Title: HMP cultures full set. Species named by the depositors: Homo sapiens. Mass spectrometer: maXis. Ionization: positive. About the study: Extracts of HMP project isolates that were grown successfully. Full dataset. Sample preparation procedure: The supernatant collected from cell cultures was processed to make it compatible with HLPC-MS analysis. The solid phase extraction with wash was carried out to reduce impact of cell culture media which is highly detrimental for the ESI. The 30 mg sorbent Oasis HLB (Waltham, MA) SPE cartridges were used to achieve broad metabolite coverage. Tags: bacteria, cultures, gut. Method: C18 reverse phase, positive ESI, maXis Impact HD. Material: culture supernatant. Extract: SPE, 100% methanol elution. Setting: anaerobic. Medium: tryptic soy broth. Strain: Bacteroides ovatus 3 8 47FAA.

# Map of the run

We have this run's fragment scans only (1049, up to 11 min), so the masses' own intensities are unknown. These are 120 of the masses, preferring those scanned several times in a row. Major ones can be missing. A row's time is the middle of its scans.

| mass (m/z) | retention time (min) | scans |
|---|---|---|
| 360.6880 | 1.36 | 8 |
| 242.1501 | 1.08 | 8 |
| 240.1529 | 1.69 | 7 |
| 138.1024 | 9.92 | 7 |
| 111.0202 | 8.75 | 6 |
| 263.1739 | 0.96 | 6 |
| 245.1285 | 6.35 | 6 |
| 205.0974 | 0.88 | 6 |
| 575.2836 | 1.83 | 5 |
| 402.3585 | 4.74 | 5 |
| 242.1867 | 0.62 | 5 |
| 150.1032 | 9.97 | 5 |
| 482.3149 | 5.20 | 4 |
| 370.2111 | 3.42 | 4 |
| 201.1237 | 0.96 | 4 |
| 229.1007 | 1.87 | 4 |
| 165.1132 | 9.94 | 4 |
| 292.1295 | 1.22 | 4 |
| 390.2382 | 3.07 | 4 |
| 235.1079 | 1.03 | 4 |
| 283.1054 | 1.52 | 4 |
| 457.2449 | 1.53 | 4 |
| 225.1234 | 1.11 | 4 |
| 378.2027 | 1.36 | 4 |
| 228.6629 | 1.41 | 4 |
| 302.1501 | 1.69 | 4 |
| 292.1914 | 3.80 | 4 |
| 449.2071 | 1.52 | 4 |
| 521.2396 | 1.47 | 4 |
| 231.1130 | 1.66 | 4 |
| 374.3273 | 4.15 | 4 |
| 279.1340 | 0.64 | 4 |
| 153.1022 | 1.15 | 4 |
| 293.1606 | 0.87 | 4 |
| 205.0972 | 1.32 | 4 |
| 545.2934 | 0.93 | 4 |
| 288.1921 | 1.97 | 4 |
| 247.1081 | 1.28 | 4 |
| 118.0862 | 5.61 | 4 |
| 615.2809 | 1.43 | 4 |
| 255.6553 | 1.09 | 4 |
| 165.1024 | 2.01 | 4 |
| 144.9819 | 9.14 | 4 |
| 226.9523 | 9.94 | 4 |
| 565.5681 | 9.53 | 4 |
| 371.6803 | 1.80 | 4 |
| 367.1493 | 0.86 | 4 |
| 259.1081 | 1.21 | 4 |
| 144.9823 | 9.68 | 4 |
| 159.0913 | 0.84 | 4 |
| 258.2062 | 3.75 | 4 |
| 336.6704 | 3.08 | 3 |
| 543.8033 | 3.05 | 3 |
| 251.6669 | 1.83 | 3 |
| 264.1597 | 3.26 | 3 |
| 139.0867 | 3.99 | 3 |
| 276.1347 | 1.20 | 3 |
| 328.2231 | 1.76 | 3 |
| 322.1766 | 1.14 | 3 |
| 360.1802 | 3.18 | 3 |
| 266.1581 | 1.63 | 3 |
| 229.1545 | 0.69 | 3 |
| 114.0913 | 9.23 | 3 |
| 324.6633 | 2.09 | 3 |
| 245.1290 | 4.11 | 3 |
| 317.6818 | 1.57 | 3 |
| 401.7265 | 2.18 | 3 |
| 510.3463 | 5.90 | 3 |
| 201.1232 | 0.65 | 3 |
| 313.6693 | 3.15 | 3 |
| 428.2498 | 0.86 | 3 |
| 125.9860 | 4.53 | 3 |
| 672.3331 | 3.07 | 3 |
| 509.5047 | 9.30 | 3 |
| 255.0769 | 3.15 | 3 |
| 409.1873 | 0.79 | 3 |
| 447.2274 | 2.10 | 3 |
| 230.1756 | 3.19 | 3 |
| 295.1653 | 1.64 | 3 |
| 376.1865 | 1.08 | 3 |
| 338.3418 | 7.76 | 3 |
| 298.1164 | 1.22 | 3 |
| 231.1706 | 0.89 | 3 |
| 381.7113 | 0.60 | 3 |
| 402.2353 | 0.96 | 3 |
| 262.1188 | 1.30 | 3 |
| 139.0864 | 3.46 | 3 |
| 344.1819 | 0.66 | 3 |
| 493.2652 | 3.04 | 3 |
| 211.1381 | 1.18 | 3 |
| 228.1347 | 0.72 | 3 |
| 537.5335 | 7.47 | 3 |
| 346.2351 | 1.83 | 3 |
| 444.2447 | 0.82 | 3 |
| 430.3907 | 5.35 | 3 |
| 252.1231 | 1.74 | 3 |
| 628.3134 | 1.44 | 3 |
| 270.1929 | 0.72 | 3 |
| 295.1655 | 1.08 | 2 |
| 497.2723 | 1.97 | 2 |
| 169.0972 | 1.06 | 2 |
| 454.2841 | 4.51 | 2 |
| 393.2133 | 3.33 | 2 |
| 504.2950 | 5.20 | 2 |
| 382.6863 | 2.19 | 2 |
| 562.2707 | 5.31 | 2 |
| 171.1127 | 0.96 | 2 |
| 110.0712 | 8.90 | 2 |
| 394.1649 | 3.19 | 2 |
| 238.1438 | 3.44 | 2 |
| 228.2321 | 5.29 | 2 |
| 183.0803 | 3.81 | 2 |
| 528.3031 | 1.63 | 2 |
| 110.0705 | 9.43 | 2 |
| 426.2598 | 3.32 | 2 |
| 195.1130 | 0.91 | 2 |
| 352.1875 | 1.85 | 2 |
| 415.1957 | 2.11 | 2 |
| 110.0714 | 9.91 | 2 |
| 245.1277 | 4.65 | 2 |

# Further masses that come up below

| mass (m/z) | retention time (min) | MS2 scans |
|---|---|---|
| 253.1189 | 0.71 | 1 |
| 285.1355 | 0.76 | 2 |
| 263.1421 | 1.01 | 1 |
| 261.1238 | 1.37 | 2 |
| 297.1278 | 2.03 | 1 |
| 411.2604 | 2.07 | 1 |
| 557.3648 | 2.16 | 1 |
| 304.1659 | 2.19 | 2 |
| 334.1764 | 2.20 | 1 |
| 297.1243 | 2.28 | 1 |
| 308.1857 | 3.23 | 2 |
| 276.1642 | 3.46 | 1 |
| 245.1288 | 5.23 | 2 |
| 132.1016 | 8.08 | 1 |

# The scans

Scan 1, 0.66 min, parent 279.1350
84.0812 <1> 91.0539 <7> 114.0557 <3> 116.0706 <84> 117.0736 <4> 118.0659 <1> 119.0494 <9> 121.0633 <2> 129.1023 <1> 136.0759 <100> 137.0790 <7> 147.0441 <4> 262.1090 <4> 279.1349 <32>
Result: Level 2: tyrosyl-proline | C14H18N2O4 | [M+H]+ | NC(Cc1ccc(O)cc1)C(=O)N1CCCC1C(=O)O Stereochemistry is not determined. Belongs to Organic acids and derivatives / Carboxylic acids and derivatives.
Peak assignments:
m/z 84.0812 C5H10N+
m/z 91.0539 C7H7+ benzyl/tropylium
m/z 114.0557 C5H8NO2+ from *N1CCCC1C(=O)O
m/z 116.0706 C5H10NO2+ from *N1CCCC1C(=O)O
m/z 119.0494 C8H7O+
m/z 121.0633 C8H9O+
m/z 136.0759 C8H10NO+ tyrosine immonium
m/z 147.0441 C9H7O2+
m/z 279.1349 precursor

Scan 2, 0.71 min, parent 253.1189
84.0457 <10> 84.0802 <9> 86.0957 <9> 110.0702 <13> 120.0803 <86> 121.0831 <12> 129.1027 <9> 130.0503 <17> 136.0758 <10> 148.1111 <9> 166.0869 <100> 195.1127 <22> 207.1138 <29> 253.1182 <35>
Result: Tentatively Ser-phe, NC(CO)C(=O)NC(Cc1ccccc1)C(=O)O or a related isomer (C12H16N2O4, [M+H]+). This scan alone may not settle the call.
Candidates for C12H16N2O4 [M+H]+, with the chance of each:
Ser-phe, NC(CO)C(=O)NC(Cc1ccccc1)C(=O)O: 0.19
H-Phe-Ser-OH, NC(Cc1ccccc1)C(=O)NC(CO)C(=O)O: 0.04
other: 0.77
Peak assignments:
m/z 84.0802 C5H10N+
m/z 86.0957 C5H12N+
m/z 120.0803 C8H10N+
m/z 129.1027 C6H13N2O+
m/z 130.0503 C5H8NO3+
m/z 136.0758 C8H10NO+
m/z 148.1111 C10H14N+
m/z 166.0869 C9H12NO2+ loss of C3H5NO2
m/z 195.1127 C10H15N2O2+ loss of C2H2O2
m/z 253.1182 precursor

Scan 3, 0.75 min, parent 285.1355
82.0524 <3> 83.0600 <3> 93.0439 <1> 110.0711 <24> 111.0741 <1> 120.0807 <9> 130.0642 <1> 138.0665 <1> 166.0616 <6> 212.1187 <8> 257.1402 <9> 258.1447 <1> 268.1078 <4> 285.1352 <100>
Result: [M+H]+ of C15H16N4O2; probably CYCLO(-HIS-PHE), O=C1NC(Cc2cnc[nH]2)C(=O)NC1Cc1ccccc1 or a near isomer. Likely class: Carboxylic acids and derivatives.
Peak assignments:
m/z 83.0600 C4H7N2+
m/z 93.0439 C5H5N2+
m/z 110.0711 C5H8N3+
m/z 120.0807 C8H10N+
m/z 130.0642 C9H8N+
m/z 166.0616 C7H8N3O2+
m/z 257.1402 C14H17N4O+ loss of CO
m/z 268.1078 C15H14N3O2+ loss of NH3
m/z 285.1352 precursor

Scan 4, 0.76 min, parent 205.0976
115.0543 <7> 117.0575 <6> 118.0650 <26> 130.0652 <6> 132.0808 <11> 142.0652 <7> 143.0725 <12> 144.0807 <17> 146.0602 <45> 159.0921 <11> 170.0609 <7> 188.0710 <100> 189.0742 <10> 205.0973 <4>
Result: [M+H]+, C11H12N2O2, NC(Cc1c[nH]c2ccccc12)C(=O)O, Tryptophan [level 2]. Class: Organoheterocyclic compounds / Indoles and derivatives.
Peak assignments:
m/z 115.0543 C9H7+ loss of C2H6N2O2
m/z 118.0650 C8H8N+ from *c1c[nH]c2ccccc12
m/z 130.0652 C9H8N+ indolylmethyl (quinolinium)
m/z 132.0808 C9H10N+ from *Cc1c[nH]c2ccccc12
m/z 142.0652 C10H8N+ loss of CH5NO2
m/z 143.0725 C10H9N+•
m/z 144.0807 C10H10N+ loss of CH3NO2
m/z 146.0602 C9H8NO+ loss of C2H5NO
m/z 159.0921 C10H11N2+ tryptophan immonium
m/z 188.0710 C11H10NO2+ loss of NH3
m/z 205.0973 precursor

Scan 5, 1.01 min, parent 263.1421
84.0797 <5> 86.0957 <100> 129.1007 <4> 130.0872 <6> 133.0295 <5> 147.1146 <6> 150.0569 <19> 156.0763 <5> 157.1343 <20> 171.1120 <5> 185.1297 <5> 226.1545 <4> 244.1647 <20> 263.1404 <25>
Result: Tentatively H-Ile-Met-OH, CCC(C)C(N)C(=O)NC(CCSC)C(=O)O or a related isomer (C11H22N2O3S, [M+H]+). Likely class: Carboxylic acids and derivatives.
Candidates for C11H22N2O3S [M+H]+, with the chance of each:
H-Ile-Met-OH, CCC(C)C(N)C(=O)NC(CCSC)C(=O)O: 0.06
Leu-met, CSCCC(NC(=O)C(N)CC(C)C)C(=O)O: 0.04
other: 0.90
Peak assignments:
m/z 84.0797 C5H10N+
m/z 86.0957 C5H12N+
m/z 129.1007 C6H13N2O+
m/z 150.0569 C5H12NO2S+
m/z 171.1120 C8H15N2O2+ loss of C3H8OS
m/z 263.1404 precursor

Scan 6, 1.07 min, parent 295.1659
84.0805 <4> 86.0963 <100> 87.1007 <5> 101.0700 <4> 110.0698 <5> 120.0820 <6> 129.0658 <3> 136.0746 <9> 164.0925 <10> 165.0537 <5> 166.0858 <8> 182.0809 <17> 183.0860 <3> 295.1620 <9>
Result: Tentatively H-Leu-Tyr-OH, CC(C)CC(N)C(=O)NC(Cc1ccc(O)cc1)C(=O)O or a related isomer (C15H22N2O4, [M+H]+). Likely class: Carboxylic acids and derivatives.
Peak assignments:
m/z 84.0805 C5H10N+
m/z 86.0963 C5H12N+
m/z 136.0746 C8H10NO+
m/z 165.0537 C9H9O3+
m/z 166.0858 C9H12NO2+
m/z 182.0809 C9H12NO3+
m/z 295.1620 precursor

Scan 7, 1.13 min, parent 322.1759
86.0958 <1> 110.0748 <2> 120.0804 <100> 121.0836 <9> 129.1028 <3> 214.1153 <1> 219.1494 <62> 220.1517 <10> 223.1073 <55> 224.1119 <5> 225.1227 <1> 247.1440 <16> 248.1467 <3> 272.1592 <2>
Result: [M+H]+ of C16H23N3O4; probably Val-Phe-Gly, CC(C)C(N)C(=O)NC(Cc1ccccc1)C(=O)NCC(=O)O or a near isomer. Likely class: Polypeptides.
Peak assignments:
m/z 120.0804 C8H10N+
m/z 219.1494 C13H19N2O+
m/z 223.1073 C11H15N2O3+ loss of C5H9NO
m/z 247.1440 C14H19N2O2+ loss of C2H5NO2

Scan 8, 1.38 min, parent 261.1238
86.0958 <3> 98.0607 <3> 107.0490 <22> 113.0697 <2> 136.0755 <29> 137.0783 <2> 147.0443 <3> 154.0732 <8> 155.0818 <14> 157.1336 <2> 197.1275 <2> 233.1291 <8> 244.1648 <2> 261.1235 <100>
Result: [M+H]+ of C14H16N2O3. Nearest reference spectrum cyclo(tyrosyl-prolyl), O=C1C(Cc2ccc(O)cc2)N=C(O)C2CCCN12; the fit is partial, so an isomer is as likely. Belongs to Carboxylic acids and derivatives.
Peak assignments:
m/z 98.0607 C5H8NO+
m/z 107.0490 C7H7O+
m/z 113.0697 C5H9N2O+
m/z 136.0755 C8H10NO+
m/z 147.0443 C9H7O2+
m/z 154.0732 C7H10N2O2+•
m/z 155.0818 C7H11N2O2+
m/z 233.1291 C13H17N2O2+ loss of CO
m/z 261.1235 precursor

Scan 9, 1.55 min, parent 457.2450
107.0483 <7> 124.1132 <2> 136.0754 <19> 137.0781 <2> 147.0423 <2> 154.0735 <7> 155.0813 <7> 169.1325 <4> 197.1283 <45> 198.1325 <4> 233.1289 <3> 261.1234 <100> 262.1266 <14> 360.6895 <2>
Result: Tentatively Mabetailiamide, CC(C)C1NC(=O)C2CCCN2C(=O)C(Cc2ccc(O)cc2)NC(=O)C2CCCN2C1=O or a related isomer (C24H32N4O5, [M+H]+). Likely class: Carboxylic acids and derivatives.
Peak assignments:
m/z 107.0483 C7H7O+
m/z 136.0754 C8H10NO+
m/z 155.0813 C7H11N2O2+
m/z 197.1283 C10H17N2O2+
m/z 261.1234 C14H17N2O3+

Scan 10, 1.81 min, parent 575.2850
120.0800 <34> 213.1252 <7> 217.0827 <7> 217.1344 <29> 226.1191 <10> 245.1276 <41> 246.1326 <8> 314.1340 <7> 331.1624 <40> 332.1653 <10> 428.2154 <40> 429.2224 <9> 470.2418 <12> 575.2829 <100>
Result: [M+H]+ of C27H38N6O8; probably NC(=O)CCC(NC(=O)C1CCCN1C(=O)C1CCCN1C(=O)C(N)Cc1ccccc1)C(=O)NC(CO)C(=O)O or a near isomer. Likely class: Polypeptides.
Peak assignments:
m/z 120.0800 C8H10N+
m/z 217.1344 C13H17N2O+
m/z 245.1276 C14H17N2O2+
m/z 314.1340 C13H20N3O6+
m/z 429.2224 C21H29N6O4+
m/z 575.2829 precursor

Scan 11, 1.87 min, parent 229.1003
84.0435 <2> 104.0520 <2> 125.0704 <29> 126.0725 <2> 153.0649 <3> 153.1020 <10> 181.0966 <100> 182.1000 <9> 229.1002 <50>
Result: Tentatively cyclo(methionylpropyl), CSCCC1NC(=O)C2CCCN2C1=O or a related isomer (C10H16N2O2S, [M+H]+).
Peak assignments:
m/z 125.0704 C6H9N2O+
m/z 153.1020 C8H13N2O+ loss of C2H4OS
m/z 181.0966 C9H13N2O2+ loss of CH4S
m/z 229.1002 precursor

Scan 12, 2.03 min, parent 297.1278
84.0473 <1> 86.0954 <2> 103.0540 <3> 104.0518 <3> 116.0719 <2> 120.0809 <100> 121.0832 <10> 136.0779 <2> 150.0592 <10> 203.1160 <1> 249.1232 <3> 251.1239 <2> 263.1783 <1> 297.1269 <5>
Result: C14H20N2O3S, seen as [M+H]+. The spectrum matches H-Phe-Met-OH, CSCCC(NC(=O)C(N)Cc1ccccc1)C(=O)O (MSI level 2). Compound class: Organic acids and derivatives > Carboxylic acids and derivatives.
Peak assignments:
m/z 86.0954 C5H12N+
m/z 103.0540 C8H7+
m/z 104.0518 C4H10NS+
m/z 120.0809 C8H10N+ phenylalanine immonium
m/z 136.0779 C5H14NOS+
m/z 203.1160 C12H15N2O+ loss of C2H6O2S
m/z 249.1232 C13H17N2O3+ loss of CH4S
m/z 297.1269 precursor

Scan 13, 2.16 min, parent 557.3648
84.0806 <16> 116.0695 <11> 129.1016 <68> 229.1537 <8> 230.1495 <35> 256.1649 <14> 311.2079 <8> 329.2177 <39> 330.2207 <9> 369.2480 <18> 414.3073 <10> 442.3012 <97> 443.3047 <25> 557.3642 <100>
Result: Tentatively CCC(C)C(NC(=O)C(NC(=O)C(CCCCN)NC(=O)C(N)C(C)O)C(C)C)C(=O)N1CCCC1C(=O)O or a related isomer (C26H48N6O7, [M+H]+).
Candidates for C26H48N6O7 [M+H]+, with the chance of each:
CCC(C)C(NC(=O)C(NC(=O)C(CCCCN)NC(=O)C(N)C(C)O)C(C)C)C(=O)N1CCCC1C(=O)O: 0.16
other: 0.84
Peak assignments:
m/z 84.0806 C5H10N+
m/z 116.0695 C5H10NO2+
m/z 129.1016 C6H13N2O+
m/z 229.1537 C11H21N2O3+
m/z 230.1495 C10H20N3O3+
m/z 256.1649 C12H22N3O3+
m/z 329.2177 C15H29N4O4+
m/z 369.2480 C18H33N4O4+
m/z 442.3012 C21H40N5O5+
m/z 557.3642 precursor

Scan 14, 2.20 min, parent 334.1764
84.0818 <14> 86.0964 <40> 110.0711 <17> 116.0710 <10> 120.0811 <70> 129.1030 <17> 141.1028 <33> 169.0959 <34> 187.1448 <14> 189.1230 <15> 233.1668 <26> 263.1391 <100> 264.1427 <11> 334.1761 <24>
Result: [M+H]+ of C17H23N3O4; probably Ala-Pro-Phe, CC(N)C(=O)N1CCCC1C(=O)NC(Cc1ccccc1)C(=O)O or a near isomer. Likely class: Polypeptides.
Peak assignments:
m/z 86.0964 C5H12N+
m/z 110.0711 C5H8N3+
m/z 116.0710 C5H10NO2+
m/z 120.0811 C8H10N+
m/z 129.1030 C6H13N2O+
m/z 141.1028 C7H13N2O+
m/z 169.0959 C8H13N2O2+
m/z 187.1448 C9H19N2O2+
m/z 189.1230 C8H17N2O3+
m/z 263.1391 C14H19N2O3+ loss of C3H5NO
m/z 334.1761 precursor

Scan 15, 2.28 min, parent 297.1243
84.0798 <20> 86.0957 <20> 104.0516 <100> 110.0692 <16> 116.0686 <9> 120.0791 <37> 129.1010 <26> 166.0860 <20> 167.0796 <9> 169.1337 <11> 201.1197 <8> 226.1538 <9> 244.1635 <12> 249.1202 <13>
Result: Tentatively H-Met-Phe-OH, CSCCC(N)C(=O)NC(Cc1ccccc1)C(=O)O or a related isomer (C14H20N2O3S, [M+H]+). Likely class: Carboxylic acids and derivatives.
Peak assignments:
m/z 84.0798 C5H10N+
m/z 86.0957 C5H12N+
m/z 104.0516 C4H10NS+
m/z 120.0791 C8H10N+
m/z 129.1010 C6H13N2O+
m/z 166.0860 C9H12NO2+
m/z 167.0796 C8H11N2O2+
m/z 169.1337 C9H17N2O+

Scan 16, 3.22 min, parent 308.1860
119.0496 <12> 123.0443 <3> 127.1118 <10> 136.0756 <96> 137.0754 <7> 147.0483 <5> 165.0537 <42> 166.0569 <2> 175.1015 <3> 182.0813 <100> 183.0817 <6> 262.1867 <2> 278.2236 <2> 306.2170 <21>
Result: [M+H]+ of C17H25NO4. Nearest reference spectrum Tyr-C8:0, CCCCCCCC(=O)NC(Cc1ccc(O)cc1)C(=O)O; the fit is partial, so an isomer is as likely. Belongs to Organic acids and derivatives > Carboxylic acids and derivatives.
Peak assignments:
m/z 119.0496 C8H7O+
m/z 123.0443 C7H7O2+
m/z 127.1118 C8H15O+
m/z 136.0756 C8H10NO+
m/z 165.0537 C9H9O3+
m/z 182.0813 C9H12NO3+

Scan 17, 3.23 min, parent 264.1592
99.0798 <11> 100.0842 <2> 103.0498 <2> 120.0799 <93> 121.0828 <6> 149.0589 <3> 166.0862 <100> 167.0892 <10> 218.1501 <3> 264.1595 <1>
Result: Phe-C6:0, C15H21NO3, [M+H]+, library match (level 2). SMILES CCCCCC(=O)NC(Cc1ccccc1)C(=O)O.
Peak assignments:
m/z 99.0798 C6H11O+ from *C(=O)CCCCC
m/z 120.0799 C8H10N+ phenylalanine immonium
m/z 149.0589 C9H9O2+ from *C(Cc1ccccc1)C(=O)O
m/z 166.0862 C9H12NO2+ from *NC(Cc1ccccc1)C(=O)O
m/z 264.1595 precursor

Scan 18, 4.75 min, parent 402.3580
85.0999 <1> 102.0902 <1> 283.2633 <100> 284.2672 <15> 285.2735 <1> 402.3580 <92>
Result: [M]+ of C23H48NO4; probably 2-hexadecanoyloxyethyl-bis(2-hydroxyethyl)-methylazanium, CCCCCCCCCCCCCCCC(=O)OCC[N+](C)(CCO)CCO or a near isomer.
Peak assignments:
m/z 283.2633 C18H35O2+
m/z 402.3580 precursor

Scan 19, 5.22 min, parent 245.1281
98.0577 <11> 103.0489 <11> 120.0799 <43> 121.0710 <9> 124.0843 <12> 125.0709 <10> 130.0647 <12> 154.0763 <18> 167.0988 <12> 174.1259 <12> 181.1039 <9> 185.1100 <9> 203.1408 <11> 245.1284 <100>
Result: Tentatively cyclo(L-Phe-D-Pro), O=C1NC(Cc2ccccc2)C(=O)N2CCCC12 or a related isomer (C14H16N2O2, [M+H]+).
Candidates for C14H16N2O2 [M+H]+, with the chance of each:
cyclo(L-Phe-D-Pro), O=C1NC(Cc2ccccc2)C(=O)N2CCCC12: 0.43
3-benzyl-6-propan-2-ylidenepiperazine-2,5-dione, CC(C)=C1NC(=O)C(Cc2ccccc2)NC1=O: 0.04
other: 0.53
Peak assignments:
m/z 103.0489 C3H7N2O2+
m/z 120.0799 C8H10N+
m/z 125.0709 C6H9N2O+
m/z 130.0647 C9H8N+
m/z 154.0763 C12H10+•
m/z 174.1259 C12H16N+ loss of C2HNO2
m/z 245.1284 precursor

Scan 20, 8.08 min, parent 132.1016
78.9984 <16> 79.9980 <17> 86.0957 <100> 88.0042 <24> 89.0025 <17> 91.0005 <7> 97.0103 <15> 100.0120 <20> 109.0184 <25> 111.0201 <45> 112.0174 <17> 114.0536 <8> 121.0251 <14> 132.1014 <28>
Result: Tentatively Leucine, CC(C)CC(N)C(=O)O or a related isomer (C6H13NO2, [M+H]+). Some main peaks are unassigned, so the spectrum may be mixed.

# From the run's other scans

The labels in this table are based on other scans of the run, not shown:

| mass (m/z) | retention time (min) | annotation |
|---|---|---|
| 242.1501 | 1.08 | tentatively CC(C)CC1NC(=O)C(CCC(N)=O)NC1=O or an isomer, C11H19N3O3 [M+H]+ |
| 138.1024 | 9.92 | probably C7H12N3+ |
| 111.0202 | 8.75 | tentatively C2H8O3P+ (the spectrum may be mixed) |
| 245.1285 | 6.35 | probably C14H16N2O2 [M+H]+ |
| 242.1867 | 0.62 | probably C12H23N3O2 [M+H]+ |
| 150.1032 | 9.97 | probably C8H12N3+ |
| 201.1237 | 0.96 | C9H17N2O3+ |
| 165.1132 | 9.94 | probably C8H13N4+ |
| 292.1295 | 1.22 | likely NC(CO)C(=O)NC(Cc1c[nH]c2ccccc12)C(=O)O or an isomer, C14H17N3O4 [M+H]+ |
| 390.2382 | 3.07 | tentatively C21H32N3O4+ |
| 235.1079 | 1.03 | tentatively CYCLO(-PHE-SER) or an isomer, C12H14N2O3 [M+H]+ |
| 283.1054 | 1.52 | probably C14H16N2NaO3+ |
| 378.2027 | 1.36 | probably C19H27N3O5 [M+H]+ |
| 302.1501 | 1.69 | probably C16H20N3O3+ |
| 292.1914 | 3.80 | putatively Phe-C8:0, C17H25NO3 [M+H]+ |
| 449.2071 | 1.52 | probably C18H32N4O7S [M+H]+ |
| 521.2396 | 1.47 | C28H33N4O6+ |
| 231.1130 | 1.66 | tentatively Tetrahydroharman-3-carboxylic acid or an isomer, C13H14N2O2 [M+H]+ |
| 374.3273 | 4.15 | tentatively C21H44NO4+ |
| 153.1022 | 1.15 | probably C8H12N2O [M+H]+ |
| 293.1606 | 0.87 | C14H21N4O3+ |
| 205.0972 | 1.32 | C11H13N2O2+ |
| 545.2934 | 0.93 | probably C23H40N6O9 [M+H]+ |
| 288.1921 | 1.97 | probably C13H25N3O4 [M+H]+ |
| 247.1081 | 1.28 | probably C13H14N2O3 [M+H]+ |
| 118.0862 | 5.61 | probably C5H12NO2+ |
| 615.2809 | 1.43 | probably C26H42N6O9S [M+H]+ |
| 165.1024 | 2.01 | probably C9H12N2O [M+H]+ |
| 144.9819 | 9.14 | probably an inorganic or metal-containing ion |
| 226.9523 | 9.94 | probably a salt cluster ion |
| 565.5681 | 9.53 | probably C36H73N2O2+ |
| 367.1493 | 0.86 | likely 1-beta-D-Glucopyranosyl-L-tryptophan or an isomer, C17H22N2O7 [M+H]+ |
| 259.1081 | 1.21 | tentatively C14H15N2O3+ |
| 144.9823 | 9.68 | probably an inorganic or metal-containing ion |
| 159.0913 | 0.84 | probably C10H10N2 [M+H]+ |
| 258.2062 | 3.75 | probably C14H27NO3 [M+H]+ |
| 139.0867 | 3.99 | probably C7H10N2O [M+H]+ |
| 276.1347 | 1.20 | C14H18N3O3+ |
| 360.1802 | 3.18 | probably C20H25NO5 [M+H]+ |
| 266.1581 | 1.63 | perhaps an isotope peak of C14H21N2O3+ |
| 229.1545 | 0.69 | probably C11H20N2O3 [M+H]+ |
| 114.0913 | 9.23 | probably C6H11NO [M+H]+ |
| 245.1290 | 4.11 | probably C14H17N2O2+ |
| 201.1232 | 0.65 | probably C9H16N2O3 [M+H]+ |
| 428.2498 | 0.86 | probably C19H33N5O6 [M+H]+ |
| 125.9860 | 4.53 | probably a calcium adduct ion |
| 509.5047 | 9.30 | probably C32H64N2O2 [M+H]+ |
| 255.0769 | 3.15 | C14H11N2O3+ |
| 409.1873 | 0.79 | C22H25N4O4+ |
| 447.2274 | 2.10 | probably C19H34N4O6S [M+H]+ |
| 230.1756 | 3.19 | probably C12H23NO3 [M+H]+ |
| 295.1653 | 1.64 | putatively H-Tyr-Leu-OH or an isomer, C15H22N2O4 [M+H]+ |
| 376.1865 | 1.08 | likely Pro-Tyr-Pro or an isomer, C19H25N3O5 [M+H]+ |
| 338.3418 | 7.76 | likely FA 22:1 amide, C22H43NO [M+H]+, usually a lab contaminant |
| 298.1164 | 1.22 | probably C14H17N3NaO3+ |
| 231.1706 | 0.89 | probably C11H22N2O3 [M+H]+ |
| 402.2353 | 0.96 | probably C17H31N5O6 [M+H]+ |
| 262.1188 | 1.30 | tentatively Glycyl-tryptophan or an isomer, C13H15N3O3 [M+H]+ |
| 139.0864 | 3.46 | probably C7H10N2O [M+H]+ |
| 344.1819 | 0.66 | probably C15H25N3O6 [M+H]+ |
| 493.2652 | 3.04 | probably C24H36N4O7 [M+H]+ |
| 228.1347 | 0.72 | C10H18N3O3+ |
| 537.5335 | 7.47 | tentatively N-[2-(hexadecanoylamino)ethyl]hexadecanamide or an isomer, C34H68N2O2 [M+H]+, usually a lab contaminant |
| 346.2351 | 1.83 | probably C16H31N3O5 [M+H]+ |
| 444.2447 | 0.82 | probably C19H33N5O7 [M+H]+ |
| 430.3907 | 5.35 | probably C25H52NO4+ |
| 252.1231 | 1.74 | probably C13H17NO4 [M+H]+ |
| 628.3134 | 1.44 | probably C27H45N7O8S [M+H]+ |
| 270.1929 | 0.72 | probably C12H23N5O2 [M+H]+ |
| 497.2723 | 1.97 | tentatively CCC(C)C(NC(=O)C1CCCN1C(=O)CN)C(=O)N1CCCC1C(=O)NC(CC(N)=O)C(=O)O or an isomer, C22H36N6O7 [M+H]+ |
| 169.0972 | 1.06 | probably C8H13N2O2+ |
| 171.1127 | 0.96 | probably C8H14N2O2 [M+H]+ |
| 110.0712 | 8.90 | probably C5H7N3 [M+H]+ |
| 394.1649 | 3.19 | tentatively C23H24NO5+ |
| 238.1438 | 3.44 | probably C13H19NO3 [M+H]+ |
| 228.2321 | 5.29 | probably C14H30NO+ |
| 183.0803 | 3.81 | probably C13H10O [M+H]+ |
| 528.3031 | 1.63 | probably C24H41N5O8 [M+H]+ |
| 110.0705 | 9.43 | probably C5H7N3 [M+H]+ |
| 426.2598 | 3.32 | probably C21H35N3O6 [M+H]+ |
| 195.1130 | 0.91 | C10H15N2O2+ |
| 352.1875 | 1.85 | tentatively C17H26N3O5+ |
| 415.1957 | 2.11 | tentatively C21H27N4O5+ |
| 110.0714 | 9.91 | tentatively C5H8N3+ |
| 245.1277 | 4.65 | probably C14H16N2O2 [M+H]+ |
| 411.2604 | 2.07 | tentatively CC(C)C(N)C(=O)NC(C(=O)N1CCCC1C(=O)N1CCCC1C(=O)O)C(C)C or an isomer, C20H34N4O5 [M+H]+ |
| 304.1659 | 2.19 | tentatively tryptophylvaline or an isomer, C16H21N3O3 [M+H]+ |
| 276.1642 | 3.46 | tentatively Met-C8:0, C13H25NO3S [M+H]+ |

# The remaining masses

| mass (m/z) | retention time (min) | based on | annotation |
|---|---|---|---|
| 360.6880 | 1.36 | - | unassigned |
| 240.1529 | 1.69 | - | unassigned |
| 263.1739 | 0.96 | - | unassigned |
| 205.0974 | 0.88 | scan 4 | putatively Tryptophan, C11H12N2O2 [M+H]+ |
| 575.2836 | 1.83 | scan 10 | likely NC(=O)CCC(NC(=O)C1CCCN1C(=O)C1CCCN1C(=O)C(N)Cc1ccccc1)C(=O)NC(CO)C(=O)O or an isomer, C27H38N6O8 [M+H]+ |
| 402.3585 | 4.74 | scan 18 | likely 2-hexadecanoyloxyethyl-bis(2-hydroxyethyl)-methylazanium or an isomer, C23H48NO4 [M]+, usually a lab contaminant |
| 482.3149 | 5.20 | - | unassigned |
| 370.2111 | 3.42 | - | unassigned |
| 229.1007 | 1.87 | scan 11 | tentatively cyclo(methionylpropyl) or an isomer, C10H16N2O2S [M+H]+ |
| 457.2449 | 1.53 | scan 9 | tentatively Mabetailiamide or an isomer, C24H32N4O5 [M+H]+ |
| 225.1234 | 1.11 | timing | probably [M+H-NH3]+ of the molecule that gives 242.1501 (tentatively CC(C)CC1NC(=O)C(CCC(N)=O)NC1=O or an isomer) |
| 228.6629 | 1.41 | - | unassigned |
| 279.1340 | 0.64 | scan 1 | putatively tyrosyl-proline, C14H18N2O4 [M+H]+ |
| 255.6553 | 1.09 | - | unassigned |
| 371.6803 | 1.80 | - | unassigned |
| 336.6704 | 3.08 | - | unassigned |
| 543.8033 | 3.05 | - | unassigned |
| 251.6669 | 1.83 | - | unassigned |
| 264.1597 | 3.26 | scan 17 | putatively Phe-C6:0, C15H21NO3 [M+H]+ |
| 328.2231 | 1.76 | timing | probably [M+H-H2O]+ of the molecule that gives 346.2351 (C16H31N3O5) |
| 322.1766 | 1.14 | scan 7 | likely Val-Phe-Gly or an isomer, C16H23N3O4 [M+H]+ |
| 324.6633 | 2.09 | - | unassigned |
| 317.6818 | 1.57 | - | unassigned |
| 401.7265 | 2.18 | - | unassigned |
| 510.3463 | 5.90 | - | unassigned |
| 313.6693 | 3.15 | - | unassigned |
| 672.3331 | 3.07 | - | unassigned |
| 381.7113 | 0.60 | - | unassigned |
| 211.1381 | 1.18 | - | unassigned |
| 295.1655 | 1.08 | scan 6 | tentatively H-Leu-Tyr-OH or an isomer, C15H22N2O4 [M+H]+ |
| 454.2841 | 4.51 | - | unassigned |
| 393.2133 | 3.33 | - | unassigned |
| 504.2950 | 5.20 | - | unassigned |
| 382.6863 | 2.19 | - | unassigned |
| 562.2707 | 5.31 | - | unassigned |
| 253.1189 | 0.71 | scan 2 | tentatively Ser-phe or an isomer, C12H16N2O4 [M+H]+ |
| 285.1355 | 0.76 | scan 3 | likely CYCLO(-HIS-PHE) or an isomer, C15H16N4O2 [M+H]+ |
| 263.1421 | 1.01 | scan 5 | tentatively H-Ile-Met-OH or an isomer, C11H22N2O3S [M+H]+ |
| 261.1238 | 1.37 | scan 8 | tentatively cyclo(tyrosyl-prolyl) or an isomer, C14H16N2O3 [M+H]+ |
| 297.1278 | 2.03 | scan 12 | putatively H-Phe-Met-OH, C14H20N2O3S [M+H]+ |
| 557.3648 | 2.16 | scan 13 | tentatively CCC(C)C(NC(=O)C(NC(=O)C(CCCCN)NC(=O)C(N)C(C)O)C(C)C)C(=O)N1CCCC1C(=O)O or an isomer, C26H48N6O7 [M+H]+ |
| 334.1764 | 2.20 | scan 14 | likely Ala-Pro-Phe or an isomer, C17H23N3O4 [M+H]+ |
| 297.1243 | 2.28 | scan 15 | tentatively H-Met-Phe-OH or an isomer, C14H20N2O3S [M+H]+ |
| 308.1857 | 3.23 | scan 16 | tentatively Tyr-C8:0 or an isomer, C17H25NO4 [M+H]+ |
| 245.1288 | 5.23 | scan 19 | tentatively cyclo(L-Phe-D-Pro) or an isomer, C14H16N2O2 [M+H]+ |
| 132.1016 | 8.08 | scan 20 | tentatively Leucine or an isomer, C6H13NO2 [M+H]+ (the spectrum may be mixed) |

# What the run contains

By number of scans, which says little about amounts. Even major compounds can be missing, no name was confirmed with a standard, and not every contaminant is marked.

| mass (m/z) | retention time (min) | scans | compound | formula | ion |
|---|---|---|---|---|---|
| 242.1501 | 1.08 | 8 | tentatively CC(C)CC1NC(=O)C(CCC(N)=O)NC1=O or an isomer | C11H19N3O3 | [M+H]+ |
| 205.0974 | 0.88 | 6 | putatively Tryptophan | C11H12N2O2 | [M+H]+ |
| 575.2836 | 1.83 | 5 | likely NC(=O)CCC(NC(=O)C1CCCN1C(=O)C1CCCN1C(=O)C(N)Cc1ccccc1)C(=O)NC(CO)C(=O)O or an isomer | C27H38N6O8 | [M+H]+ |
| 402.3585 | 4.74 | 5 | likely 2-hexadecanoyloxyethyl-bis(2-hydroxyethyl)-methylazanium or an isomer, usually a lab contaminant | C23H48NO4 | [M]+ |
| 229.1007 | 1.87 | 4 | tentatively cyclo(methionylpropyl) or an isomer | C10H16N2O2S | [M+H]+ |
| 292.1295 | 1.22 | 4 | likely NC(CO)C(=O)NC(Cc1c[nH]c2ccccc12)C(=O)O or an isomer | C14H17N3O4 | [M+H]+ |
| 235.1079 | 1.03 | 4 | tentatively CYCLO(-PHE-SER) or an isomer | C12H14N2O3 | [M+H]+ |
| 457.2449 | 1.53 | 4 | tentatively Mabetailiamide or an isomer | C24H32N4O5 | [M+H]+ |
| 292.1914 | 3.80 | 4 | putatively Phe-C8:0 | C17H25NO3 | [M+H]+ |
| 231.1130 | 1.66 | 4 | tentatively Tetrahydroharman-3-carboxylic acid or an isomer | C13H14N2O2 | [M+H]+ |
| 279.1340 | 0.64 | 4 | putatively tyrosyl-proline | C14H18N2O4 | [M+H]+ |
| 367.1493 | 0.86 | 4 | likely 1-beta-D-Glucopyranosyl-L-tryptophan or an isomer | C17H22N2O7 | [M+H]+ |
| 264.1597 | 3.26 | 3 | putatively Phe-C6:0 | C15H21NO3 | [M+H]+ |
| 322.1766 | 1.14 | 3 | likely Val-Phe-Gly or an isomer | C16H23N3O4 | [M+H]+ |
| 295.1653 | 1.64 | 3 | putatively H-Tyr-Leu-OH or an isomer | C15H22N2O4 | [M+H]+ |
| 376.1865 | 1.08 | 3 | likely Pro-Tyr-Pro or an isomer | C19H25N3O5 | [M+H]+ |
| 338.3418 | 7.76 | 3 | likely FA 22:1 amide, usually a lab contaminant | C22H43NO | [M+H]+ |
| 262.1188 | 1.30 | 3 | tentatively Glycyl-tryptophan or an isomer | C13H15N3O3 | [M+H]+ |
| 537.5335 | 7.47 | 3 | tentatively N-[2-(hexadecanoylamino)ethyl]hexadecanamide or an isomer, usually a lab contaminant | C34H68N2O2 | [M+H]+ |
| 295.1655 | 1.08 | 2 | tentatively H-Leu-Tyr-OH or an isomer | C15H22N2O4 | [M+H]+ |
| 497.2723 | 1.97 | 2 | tentatively CCC(C)C(NC(=O)C1CCCN1C(=O)CN)C(=O)N1CCCC1C(=O)NC(CC(N)=O)C(=O)O or an isomer | C22H36N6O7 | [M+H]+ |
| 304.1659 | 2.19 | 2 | tentatively tryptophylvaline or an isomer | C16H21N3O3 | [M+H]+ |
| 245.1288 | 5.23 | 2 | tentatively cyclo(L-Phe-D-Pro) or an isomer | C14H16N2O2 | [M+H]+ |
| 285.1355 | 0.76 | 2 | likely CYCLO(-HIS-PHE) or an isomer | C15H16N4O2 | [M+H]+ |
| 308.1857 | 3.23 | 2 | tentatively Tyr-C8:0 or an isomer | C17H25NO4 | [M+H]+ |
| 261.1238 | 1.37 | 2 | tentatively cyclo(tyrosyl-prolyl) or an isomer | C14H16N2O3 | [M+H]+ |
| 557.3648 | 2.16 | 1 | tentatively CCC(C)C(NC(=O)C(NC(=O)C(CCCCN)NC(=O)C(N)C(C)O)C(C)C)C(=O)N1CCCC1C(=O)O or an isomer | C26H48N6O7 | [M+H]+ |
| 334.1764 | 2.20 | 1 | likely Ala-Pro-Phe or an isomer | C17H23N3O4 | [M+H]+ |
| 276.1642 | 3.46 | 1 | tentatively Met-C8:0 | C13H25NO3S | [M+H]+ |
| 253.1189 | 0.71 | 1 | tentatively Ser-phe or an isomer | C12H16N2O4 | [M+H]+ |
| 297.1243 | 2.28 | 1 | tentatively H-Met-Phe-OH or an isomer | C14H20N2O3S | [M+H]+ |
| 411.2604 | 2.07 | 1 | tentatively CC(C)C(N)C(=O)NC(C(=O)N1CCCC1C(=O)N1CCCC1C(=O)O)C(C)C or an isomer | C20H34N4O5 | [M+H]+ |
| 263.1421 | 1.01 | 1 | tentatively H-Ile-Met-OH or an isomer | C11H22N2O3S | [M+H]+ |
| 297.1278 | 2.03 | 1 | putatively H-Phe-Met-OH | C14H20N2O3S | [M+H]+ |
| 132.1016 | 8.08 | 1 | tentatively Leucine or an isomer (the spectrum may be mixed) | C6H13NO2 | [M+H]+ |